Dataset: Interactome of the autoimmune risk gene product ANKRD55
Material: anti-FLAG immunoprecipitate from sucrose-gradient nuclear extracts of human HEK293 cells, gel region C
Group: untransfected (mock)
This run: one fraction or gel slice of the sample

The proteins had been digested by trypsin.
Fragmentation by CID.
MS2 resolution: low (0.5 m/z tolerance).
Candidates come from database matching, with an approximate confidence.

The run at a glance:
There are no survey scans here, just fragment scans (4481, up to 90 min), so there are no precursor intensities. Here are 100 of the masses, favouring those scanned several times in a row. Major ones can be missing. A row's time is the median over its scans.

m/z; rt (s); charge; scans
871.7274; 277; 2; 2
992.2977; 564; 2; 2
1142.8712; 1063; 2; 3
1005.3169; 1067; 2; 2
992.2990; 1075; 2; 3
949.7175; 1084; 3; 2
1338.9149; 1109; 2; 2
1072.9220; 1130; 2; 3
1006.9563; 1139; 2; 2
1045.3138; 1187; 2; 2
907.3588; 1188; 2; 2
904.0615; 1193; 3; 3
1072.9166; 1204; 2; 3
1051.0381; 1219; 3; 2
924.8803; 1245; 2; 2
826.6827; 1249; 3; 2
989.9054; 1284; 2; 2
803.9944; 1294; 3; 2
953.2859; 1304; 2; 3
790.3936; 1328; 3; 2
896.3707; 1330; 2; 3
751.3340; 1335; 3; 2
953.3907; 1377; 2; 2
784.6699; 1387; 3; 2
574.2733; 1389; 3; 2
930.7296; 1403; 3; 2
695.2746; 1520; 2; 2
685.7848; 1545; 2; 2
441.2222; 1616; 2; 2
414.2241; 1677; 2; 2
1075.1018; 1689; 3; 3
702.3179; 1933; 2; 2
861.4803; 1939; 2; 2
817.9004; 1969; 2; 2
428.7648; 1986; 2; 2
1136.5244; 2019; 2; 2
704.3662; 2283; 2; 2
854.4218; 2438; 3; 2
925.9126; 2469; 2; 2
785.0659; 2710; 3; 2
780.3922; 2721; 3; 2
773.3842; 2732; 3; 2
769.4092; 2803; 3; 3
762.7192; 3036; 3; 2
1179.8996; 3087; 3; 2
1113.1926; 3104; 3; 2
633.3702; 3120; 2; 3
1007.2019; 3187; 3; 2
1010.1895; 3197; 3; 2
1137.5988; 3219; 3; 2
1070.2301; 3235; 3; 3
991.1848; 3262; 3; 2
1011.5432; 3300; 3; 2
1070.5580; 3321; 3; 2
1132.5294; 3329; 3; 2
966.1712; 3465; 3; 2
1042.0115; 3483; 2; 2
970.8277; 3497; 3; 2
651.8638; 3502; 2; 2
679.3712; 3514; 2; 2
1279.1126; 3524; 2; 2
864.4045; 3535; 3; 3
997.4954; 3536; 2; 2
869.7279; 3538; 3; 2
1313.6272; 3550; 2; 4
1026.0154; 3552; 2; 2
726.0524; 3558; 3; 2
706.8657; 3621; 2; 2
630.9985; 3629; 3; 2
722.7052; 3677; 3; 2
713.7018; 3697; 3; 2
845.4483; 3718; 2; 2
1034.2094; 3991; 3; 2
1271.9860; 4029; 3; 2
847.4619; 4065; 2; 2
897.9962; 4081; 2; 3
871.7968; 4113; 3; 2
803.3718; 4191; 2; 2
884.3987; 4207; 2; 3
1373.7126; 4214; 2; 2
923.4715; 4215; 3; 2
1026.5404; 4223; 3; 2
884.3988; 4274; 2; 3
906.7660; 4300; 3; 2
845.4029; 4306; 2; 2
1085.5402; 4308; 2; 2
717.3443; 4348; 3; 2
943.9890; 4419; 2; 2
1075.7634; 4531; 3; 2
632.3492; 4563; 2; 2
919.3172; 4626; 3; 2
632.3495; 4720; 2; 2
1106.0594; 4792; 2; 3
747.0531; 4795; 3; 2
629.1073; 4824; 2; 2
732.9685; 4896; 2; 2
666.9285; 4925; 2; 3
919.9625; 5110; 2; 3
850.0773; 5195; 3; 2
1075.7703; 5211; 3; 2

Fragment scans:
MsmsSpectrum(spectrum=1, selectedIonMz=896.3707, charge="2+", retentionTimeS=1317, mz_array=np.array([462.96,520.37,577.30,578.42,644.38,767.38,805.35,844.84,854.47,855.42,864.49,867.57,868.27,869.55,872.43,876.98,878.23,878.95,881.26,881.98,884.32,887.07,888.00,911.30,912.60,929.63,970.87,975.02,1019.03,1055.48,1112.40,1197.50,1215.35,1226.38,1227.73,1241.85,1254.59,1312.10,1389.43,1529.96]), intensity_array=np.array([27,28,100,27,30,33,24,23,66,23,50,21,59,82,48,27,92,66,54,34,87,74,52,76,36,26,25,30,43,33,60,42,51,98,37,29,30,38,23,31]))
Putative peptide: GGSGGSYGGGGSGGGYGGGSGSR
Posterior probability: 99%
Peak assignments: 462.96: y5 | 520.37: y6 | 577.30: y7 | 578.42: y7 isotope | 767.38: y19++ | 854.47: y10 | 855.42: y10 isotope | 868.27: y22++ | 881.26: b12 | 887.07: precursor-H2O++ | 911.30: y11 | 1055.48: y13 | 1112.40: y14 | 1215.35: b16 | 1226.38: y16 | 1389.43: y17

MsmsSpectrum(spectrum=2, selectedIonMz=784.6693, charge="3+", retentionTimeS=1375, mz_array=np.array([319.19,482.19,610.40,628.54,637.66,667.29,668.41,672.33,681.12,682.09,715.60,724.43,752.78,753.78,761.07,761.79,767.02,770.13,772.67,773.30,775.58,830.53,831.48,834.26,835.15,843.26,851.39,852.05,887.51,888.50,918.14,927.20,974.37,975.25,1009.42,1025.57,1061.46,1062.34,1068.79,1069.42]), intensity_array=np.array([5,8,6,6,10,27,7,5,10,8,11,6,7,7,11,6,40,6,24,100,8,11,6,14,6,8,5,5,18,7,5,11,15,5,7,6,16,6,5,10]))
Putative peptide: QSSYGQHGSGSSQSSGYGQYGSR
Posterior probability: 99%
Peak assignments: 319.19: y3 | 482.19: y4 | 610.40: y5 | 637.66: b13-H2O++ or b13-NH3++ | 667.29: y6 | 668.41: y6 isotope | 724.43: b15-H2O++ | 752.78: b16-H2O++ | 761.79: b16++ | 830.53: y7 | 831.48: y7 isotope | 834.26: b17-H2O++ | 851.39: y17++ | 887.51: y8 | 888.50: y8 isotope | 927.20: b19-H2O++ or b19-NH3++ | 974.37: y9 | 975.25: y9 isotope | 1025.57: y20++ | 1061.46: y10 | 1062.34: y10 isotope | 1069.42: y21++

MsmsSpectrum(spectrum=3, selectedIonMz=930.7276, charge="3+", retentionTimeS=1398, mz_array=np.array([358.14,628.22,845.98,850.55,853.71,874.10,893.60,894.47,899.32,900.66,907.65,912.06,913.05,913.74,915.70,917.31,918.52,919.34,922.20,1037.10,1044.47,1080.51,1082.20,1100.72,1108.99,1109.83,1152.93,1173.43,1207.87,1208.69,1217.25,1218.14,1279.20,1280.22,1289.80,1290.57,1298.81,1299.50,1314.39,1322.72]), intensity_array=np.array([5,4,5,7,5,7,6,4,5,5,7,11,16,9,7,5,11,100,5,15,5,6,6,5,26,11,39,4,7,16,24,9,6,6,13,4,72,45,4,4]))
Putative peptide: GHYESGSGQTSGFGQHESGSGQSSGYSK
Posterior probability: 99%
Peak assignments: 358.14: b3 | 628.22: y6 | 850.55: y17++ | 874.10: b17++ | 912.06: y27+++ | 917.31: b18++ | 1037.10: y21++ | 1044.47: y11 | 1080.51: y22++ | 1082.20: b22++ | 1108.99: y23++ | 1152.93: y24++ | 1173.43: y12 | 1217.25: y25++ | 1279.20: b26++ | 1289.80: y26-H2O++ | 1298.81: y26++ | 1322.72: b27++

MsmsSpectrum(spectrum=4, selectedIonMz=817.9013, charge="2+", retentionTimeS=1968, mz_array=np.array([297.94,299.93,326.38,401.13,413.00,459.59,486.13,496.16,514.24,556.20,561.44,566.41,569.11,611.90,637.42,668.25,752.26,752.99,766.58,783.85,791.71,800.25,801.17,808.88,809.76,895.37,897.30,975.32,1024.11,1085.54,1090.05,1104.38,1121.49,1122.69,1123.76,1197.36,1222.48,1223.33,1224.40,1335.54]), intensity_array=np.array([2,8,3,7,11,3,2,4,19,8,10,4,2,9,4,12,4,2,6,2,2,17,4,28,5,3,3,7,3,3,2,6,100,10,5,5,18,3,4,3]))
Putative peptide: (+42.01)-AGELTPEEEAQYKK
Posterior probability: 99%
Peak assignments: 299.93: b3 | 413.00: b4 | 486.13: a5 | 496.16: b5-H2O | 514.24: b5 | 561.44: y9++ | 566.41: y4 | 611.90: y10++ | 637.42: y5 | 668.25: y11++ | 766.58: y6 | 808.88: precursor-H2O++ | 895.37: y7 | 1104.38: y9-NH3 | 1121.49: y9 | 1122.69: y9 isotope | 1197.36: b11 | 1222.48: y10 | 1223.33: y10 isotope | 1335.54: y11

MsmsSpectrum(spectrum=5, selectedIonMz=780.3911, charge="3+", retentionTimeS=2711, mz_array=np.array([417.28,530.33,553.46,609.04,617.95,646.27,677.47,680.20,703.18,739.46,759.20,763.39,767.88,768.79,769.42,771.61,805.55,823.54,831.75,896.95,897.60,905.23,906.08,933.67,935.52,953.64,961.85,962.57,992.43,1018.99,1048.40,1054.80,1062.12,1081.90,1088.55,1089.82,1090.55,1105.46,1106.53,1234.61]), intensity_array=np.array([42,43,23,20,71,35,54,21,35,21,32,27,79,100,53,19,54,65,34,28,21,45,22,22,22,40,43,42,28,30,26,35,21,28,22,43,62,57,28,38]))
Putative peptide: EKISKGEYGNAGIM(+15.99)AEVEELR
Posterior probability: 90%
Peak assignments: 417.28: y3 | 553.46: y9++ or b10++ | 617.95: b12++ | 703.18: y13++ | 897.60: b17++ | 935.52: b8 | 961.85: b18++ | 992.43: y8 or b9 | 1088.55: b10-H2O or y9-NH3 | 1105.46: y9 or y20++ | 1234.61: b12

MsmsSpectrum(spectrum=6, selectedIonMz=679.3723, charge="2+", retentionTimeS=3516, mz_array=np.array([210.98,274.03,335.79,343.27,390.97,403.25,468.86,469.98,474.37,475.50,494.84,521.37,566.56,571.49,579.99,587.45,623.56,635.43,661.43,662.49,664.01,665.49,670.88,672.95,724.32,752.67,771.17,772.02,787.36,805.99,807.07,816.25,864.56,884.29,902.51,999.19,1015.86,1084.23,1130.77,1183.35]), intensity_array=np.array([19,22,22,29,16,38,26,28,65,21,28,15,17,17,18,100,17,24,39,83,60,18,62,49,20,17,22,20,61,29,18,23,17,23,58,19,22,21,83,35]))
Putative peptide: NLDLDSIIAEVR
Posterior probability: 99%
Peak assignments: 210.98: b2-NH3 | 274.03: y2 | 343.27: b3 | 403.25: y3 | 474.37: y4 | 475.50: y4 isotope | 571.49: b5 | 587.45: y5 | 771.17: b7 | 787.36: y7 | 884.29: b8 | 902.51: y8 | 1130.77: y10

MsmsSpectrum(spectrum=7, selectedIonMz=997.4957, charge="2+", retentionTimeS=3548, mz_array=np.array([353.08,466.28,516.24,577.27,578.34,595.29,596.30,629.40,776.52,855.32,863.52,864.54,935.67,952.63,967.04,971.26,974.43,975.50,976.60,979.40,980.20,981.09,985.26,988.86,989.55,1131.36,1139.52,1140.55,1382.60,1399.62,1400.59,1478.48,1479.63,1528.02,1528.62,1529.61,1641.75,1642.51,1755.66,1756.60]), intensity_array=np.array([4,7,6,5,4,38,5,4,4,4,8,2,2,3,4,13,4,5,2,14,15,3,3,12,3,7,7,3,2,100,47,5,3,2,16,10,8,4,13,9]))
Putative peptide: THNLEPYFESFINNLR
Posterior probability: 99%
Peak assignments: 353.08: b3 | 466.28: b4 | 516.24: y4 | 577.27: b5-H2O | 595.29: b5 | 596.30: b5 isotope | 629.40: y5 | 776.52: y6 | 855.32: b7 | 863.52: y7 | 864.54: y7 isotope | 975.50: y8-NH3 | 976.60: y8-NH3 isotope | 985.26: b8-NH3 | 1131.36: b9 | 1139.52: y9 | 1140.55: y9 isotope | 1382.60: y11-NH3 | 1399.62: y11 | 1400.59: y11 isotope | 1478.48: b12 | 1479.63: b12 isotope | 1528.62: y12 | 1529.61: y12 isotope | 1641.75: y13 | 1755.66: y14 | 1756.60: y14 isotope

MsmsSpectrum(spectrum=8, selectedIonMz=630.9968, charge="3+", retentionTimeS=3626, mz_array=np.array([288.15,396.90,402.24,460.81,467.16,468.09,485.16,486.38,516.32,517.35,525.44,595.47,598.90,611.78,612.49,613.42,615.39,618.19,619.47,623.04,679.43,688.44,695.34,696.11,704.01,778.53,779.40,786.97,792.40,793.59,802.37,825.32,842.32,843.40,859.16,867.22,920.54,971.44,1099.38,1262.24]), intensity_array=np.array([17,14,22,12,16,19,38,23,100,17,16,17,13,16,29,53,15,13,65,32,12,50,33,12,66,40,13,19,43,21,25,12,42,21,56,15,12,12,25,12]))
Putative peptide: QNLEPLFEQYINNLR
Posterior probability: 99%
Peak assignments: 288.15: y2 | 396.90: y6++ | 402.24: y3 | 460.81: y7++ | 467.16: b4-H2O | 468.09: b4-NH3 | 485.16: b4 | 516.32: y4 | 517.35: y4 isotope | 525.44: y8++ | 598.90: y9++ | 623.04: b10-H2O++ | 679.43: b11-H2O++ | 688.44: b11++ | 695.34: b6 | 704.01: y11++ | 792.40: y6 | 793.59: y6 isotope | 802.37: b13++ | 825.32: y13++ or b7-NH3 | 842.32: b7 | 843.40: b7 isotope | 859.16: b14++ | 920.54: y7 | 971.44: b8 | 1099.38: b9

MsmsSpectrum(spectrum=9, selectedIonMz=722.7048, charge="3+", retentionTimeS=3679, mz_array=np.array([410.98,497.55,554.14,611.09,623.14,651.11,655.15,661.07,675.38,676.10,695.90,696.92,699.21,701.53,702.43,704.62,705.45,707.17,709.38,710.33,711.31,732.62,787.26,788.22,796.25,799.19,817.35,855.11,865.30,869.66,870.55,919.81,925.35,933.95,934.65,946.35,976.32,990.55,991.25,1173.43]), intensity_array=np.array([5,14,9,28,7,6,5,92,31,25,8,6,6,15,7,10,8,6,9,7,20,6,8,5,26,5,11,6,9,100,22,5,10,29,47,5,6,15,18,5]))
Putative peptide: ADLEM(+15.99)QIENLKEELAYLK
Posterior probability: 99%
Peak assignments: 497.55: y8++ | 554.14: y9++ | 611.09: y10++ | 623.14: y15+++ | 661.07: y16+++ | 675.38: y11++ | 699.21: y17+++ | 796.25: y13++ | 817.35: b7 | 865.30: y7 | 869.66: y14++ | 933.95: y15++ | 946.35: b8 | 990.55: y16++ | 1173.43: b10

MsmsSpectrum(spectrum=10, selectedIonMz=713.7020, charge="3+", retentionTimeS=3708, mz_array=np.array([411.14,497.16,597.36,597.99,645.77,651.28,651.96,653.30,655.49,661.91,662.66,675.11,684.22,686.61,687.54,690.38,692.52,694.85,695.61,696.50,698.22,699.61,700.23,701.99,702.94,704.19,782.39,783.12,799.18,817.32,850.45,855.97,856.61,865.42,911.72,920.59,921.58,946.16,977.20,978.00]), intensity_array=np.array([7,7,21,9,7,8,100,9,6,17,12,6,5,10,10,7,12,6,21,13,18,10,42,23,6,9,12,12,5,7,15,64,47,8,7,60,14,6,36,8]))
Putative peptide: ADLEM(+15.99)QIESLKEELAYLK
Posterior probability: 99%
Peak assignments: 411.14: b4-H2O | 597.36: y10++ | 651.96: y16+++ | 661.91: y11++ | 704.19: b6 | 782.39: y13++ | 817.32: b7 | 855.97: y14++ | 865.42: y7 | 920.59: y15++ | 977.20: y16++

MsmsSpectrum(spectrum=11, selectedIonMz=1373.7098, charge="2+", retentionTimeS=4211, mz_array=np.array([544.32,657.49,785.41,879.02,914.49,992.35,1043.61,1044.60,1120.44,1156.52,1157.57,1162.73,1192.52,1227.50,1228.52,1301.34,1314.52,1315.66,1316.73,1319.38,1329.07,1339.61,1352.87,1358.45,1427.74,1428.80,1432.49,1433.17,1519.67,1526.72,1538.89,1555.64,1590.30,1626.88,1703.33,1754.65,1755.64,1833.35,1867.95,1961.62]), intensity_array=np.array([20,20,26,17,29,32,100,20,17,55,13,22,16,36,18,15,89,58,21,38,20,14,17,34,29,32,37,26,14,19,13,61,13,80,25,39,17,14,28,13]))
Putative peptide: YC(+57.02)VQLSQIQAQISALEEQLQQIR
Posterior probability: 99%
Peak assignments: 544.32: y4 | 657.49: y5 | 785.41: y6 | 914.49: y7 | 992.35: b8 | 1043.61: y8 | 1044.60: y8 isotope | 1120.44: b9 | 1156.52: y9 | 1157.57: y9 isotope | 1162.73: y20++ | 1227.50: y10 | 1228.52: y10 isotope | 1314.52: y11 | 1315.66: y11 isotope | 1319.38: b11 | 1427.74: y12 | 1428.80: y12 isotope | 1432.49: b12 | 1519.67: b13 | 1538.89: y13-NH3 | 1555.64: y13 | 1626.88: y14 | 1754.65: y15 | 1755.64: y15 isotope | 1867.95: y16

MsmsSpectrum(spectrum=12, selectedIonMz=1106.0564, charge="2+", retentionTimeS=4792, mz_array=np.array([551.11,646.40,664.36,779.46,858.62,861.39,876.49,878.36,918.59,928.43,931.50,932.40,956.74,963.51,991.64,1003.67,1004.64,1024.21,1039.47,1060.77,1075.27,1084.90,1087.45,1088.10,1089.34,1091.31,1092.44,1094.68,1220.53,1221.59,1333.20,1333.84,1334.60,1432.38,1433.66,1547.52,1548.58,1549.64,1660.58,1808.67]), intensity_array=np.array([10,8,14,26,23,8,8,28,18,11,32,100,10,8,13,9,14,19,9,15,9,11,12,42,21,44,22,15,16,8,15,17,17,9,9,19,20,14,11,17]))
Putative peptide: LGEHNIDVLEGNEQFINAAK
Posterior probability: 99%
Peak assignments: 551.11: b5 | 664.36: b6 | 779.46: b7 | 861.39: b8-NH3 | 878.36: b8 | 956.74: y17++ | 963.51: a9 | 991.64: b9 | 1091.31: y10 | 1092.44: y10 isotope | 1220.53: y11 | 1221.59: y11 isotope | 1333.84: y12 | 1547.52: y14 | 1548.58: b14 | 1549.64: b14 isotope | 1660.58: y15 | 1808.67: b16

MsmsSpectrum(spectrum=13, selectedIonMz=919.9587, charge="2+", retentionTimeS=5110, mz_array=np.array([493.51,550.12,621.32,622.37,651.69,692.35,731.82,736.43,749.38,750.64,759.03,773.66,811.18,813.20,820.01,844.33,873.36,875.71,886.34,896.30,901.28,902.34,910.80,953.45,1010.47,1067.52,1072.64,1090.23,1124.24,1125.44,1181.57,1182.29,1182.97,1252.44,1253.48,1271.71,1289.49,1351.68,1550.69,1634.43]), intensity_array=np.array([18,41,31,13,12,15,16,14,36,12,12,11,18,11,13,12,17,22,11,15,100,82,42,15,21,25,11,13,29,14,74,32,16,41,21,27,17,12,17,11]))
Putative peptide: SISISVAGGGGGFGAAGGFGGR
Posterior probability: 99%
Peak assignments: 550.12: y6 | 621.32: y7 | 622.37: y7 isotope | 692.35: y8 | 749.38: y9 | 820.01: y20++ | 886.34: b11 | 896.30: y10 | 910.80: precursor-H2O++ | 953.45: y11 | 1010.47: y12 | 1067.52: y13 | 1181.57: y15 | 1252.44: y16 | 1253.48: y16 isotope | 1271.71: b16-H2O | 1289.49: b16 | 1351.68: y17 | 1550.69: b19

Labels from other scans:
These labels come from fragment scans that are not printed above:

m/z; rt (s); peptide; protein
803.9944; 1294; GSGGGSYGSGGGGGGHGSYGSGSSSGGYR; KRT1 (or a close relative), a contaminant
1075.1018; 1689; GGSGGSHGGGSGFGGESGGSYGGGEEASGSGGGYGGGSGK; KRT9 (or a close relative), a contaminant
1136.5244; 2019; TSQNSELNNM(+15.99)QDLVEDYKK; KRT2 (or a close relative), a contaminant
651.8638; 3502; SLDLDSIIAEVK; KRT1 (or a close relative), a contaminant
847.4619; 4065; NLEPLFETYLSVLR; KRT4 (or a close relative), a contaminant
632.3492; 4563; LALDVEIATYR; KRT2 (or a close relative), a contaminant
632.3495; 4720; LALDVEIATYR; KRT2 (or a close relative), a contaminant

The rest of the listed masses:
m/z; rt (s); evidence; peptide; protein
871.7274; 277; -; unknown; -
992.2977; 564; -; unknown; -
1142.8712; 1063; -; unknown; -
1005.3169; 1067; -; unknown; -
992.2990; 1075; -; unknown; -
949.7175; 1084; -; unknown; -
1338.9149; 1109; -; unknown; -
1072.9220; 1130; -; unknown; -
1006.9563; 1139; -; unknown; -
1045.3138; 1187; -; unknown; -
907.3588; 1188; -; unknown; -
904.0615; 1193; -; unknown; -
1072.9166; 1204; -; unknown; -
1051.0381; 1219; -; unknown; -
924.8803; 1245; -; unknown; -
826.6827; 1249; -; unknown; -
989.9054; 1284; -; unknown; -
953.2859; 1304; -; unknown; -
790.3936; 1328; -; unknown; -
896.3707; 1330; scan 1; GGSGGSYGGGGSGGGYGGGSGSR; KRT9 (or a close relative), a contaminant
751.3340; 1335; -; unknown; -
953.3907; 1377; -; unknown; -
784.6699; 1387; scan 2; QSSYGQHGSGSSQSSGYGQYGSR; FLG2, a contaminant
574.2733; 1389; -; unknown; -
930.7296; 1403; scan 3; GHYESGSGQTSGFGQHESGSGQSSGYSK; HRNR, a contaminant
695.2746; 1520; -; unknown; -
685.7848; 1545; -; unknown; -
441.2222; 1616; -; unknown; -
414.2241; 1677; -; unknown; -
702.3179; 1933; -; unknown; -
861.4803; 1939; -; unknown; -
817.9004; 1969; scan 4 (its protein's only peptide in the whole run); (+42.01)-AGELTPEEEAQYKK; CALML5, a contaminant (rests on one peptide)
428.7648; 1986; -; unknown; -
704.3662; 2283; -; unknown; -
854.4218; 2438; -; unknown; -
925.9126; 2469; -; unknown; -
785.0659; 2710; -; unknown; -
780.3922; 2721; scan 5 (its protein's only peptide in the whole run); EKISKGEYGNAGIM(+15.99)AEVEELR; FILIP1L (rests on one peptide)
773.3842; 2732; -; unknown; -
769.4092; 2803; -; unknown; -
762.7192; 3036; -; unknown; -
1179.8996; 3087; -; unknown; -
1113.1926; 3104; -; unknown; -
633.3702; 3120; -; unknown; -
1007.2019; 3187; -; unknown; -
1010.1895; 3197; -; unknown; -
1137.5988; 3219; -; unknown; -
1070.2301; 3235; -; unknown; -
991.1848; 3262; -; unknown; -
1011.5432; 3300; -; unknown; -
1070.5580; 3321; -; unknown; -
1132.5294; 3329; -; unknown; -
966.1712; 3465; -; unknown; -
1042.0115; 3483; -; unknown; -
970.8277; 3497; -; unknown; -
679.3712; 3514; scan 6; NLDLDSIIAEVR; KRT4 (or a close relative), a contaminant
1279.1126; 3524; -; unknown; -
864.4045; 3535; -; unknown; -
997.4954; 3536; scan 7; THNLEPYFESFINNLR; KRT1 (or a close relative), a contaminant
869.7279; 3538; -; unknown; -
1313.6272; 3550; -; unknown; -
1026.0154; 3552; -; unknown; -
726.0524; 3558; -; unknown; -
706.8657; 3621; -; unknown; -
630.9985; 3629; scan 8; QNLEPLFEQYINNLR; KRT6A (or a close relative), a contaminant
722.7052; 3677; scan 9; ADLEM(+15.99)QIENLKEELAYLK; KRT17 (or a close relative), a contaminant
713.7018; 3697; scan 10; ADLEM(+15.99)QIESLKEELAYLK; KRT14 (or a close relative), a contaminant
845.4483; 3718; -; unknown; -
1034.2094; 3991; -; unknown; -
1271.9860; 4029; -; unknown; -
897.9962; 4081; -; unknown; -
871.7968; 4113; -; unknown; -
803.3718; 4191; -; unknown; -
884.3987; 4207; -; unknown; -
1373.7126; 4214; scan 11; YC(+57.02)VQLSQIQAQISALEEQLQQIR; KRT10 (or a close relative), a contaminant
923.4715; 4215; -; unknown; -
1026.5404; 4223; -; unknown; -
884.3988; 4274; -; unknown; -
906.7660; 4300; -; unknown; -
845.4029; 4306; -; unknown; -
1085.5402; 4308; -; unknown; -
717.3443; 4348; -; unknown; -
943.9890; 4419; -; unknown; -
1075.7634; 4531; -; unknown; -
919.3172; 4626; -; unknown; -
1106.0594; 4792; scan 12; LGEHNIDVLEGNEQFINAAK; Trypsin (P00761) of Sus scrofa, a contaminant
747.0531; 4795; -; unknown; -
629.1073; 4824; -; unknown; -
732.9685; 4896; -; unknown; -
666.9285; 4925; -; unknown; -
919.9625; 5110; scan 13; SISISVAGGGGGFGAAGGFGGR; KRT2 (or a close relative), a contaminant
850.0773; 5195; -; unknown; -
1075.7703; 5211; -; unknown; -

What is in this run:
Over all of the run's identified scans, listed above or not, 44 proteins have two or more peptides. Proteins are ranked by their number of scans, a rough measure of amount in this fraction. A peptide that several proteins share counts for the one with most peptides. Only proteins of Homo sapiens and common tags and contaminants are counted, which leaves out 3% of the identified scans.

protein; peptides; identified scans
Keratin, type II cytoskeletal 1 (KRT1, P04264), a common contaminant; 35; 66
Keratin, type I cytoskeletal 10 (KRT10, P13645), a common contaminant; 31; 66
Trypsin (P00761, Sus scrofa), a common contaminant; 16; 61
Keratin, type I cytoskeletal 9 (KRT9, P35527), a common contaminant; 28; 52
Keratin, type II cytoskeletal 2 epidermal (KRT2, P35908), a common contaminant; 27; 44
Keratin, type II cytoskeletal 6A (KRT6A, P02538), a common contaminant; 20; 25
Keratin, type I cytoskeletal 17 (KRT17, Q04695), a common contaminant; 17; 21
Keratin, type II cytoskeletal 5 (KRT5, P13647), a common contaminant; 12; 12
Keratin, type I cytoskeletal 14 (KRT14, P02533), a common contaminant; 10; 12
Desmoplakin (DSP, P15924); 11; 11
Desmoglein-1 (DSG1, Q02413), a common contaminant; 9; 10
Protein S100-A9 (S100A9, P06702); 5; 9
Keratin, type II cytoskeletal 79 (KRT79, Q5XKE5), a common contaminant; 8; 8
Serpin B3 (SERPINB3, P29508); 8; 8
Annexin A2 (ANXA2, P07355); 7; 8
Keratin, type II cytoskeletal 4 (KRT4, P19013), a common contaminant; 6; 8
Keratin, type I cytoskeletal 16 (KRT16, P08779), a common contaminant; 6; 7
Filaggrin-2 (FLG2, Q5D862), a common contaminant; 5; 7
Myosin-2 (MYH2, Q9UKX2); 6; 6
Hornerin (HRNR, Q86YZ3), a common contaminant; 4; 6
Actin, cytoplasmic 2 (ACTG1, P63261) (or a close relative); 5; 5
Glyceraldehyde-3-phosphate dehydrogenase (GAPDH, P04406); 5; 5
Junction plakoglobin (JUP, P14923); 4; 4
Keratin, type II cytoskeletal 1b (KRT77, Q7Z794), a common contaminant; 4; 4
Actin, aortic smooth muscle (ACTA2, P62736) (or a close relative); 3; 4
Dermcidin (DCD, P81605), a common contaminant; 3; 4
Keratin, type II cytoskeletal 6B (KRT6B, P04259), a common contaminant; 3; 3
Albumin (ALB, P02768); 3; 3
Zinc-alpha-2-glycoprotein (AZGP1, P25311); 3; 3
Keratin, type I cytoskeletal 13 (KRT13, P13646), a common contaminant; 3; 3
Caspase-14 (CASP14, P31944), a common contaminant; 3; 3
Keratin, type II cytoskeletal 80 (KRT80, Q6KB66), a common contaminant; 3; 3
Desmocollin-1 (DSC1, Q08554), a common contaminant; 2; 3
Suprabasin (SBSN, Q6UWP8); 2; 2
Protein-glutamine gamma-glutamyltransferase E (TGM3, Q08188); 2; 2
Catalase (CAT, P04040); 2; 2
Lysozyme C (LYZ, P61626); 2; 2
Tropomyosin beta chain (TPM2, P07951) (or a close relative); 2; 2
Peroxiredoxin-2 (PRDX2, P32119); 2; 2
Cystatin-A (CSTA, P01040); 2; 2
Heterogeneous nuclear ribonucleoprotein A1 (HNRNPA1, P09651) (or a close relative); 2; 2
Protein S100-A7 (S100A7, P31151); 2; 2
Protein S100-A8 (S100A8, P05109); 2; 2
Serpin B12 (SERPINB12, Q96P63); 2; 2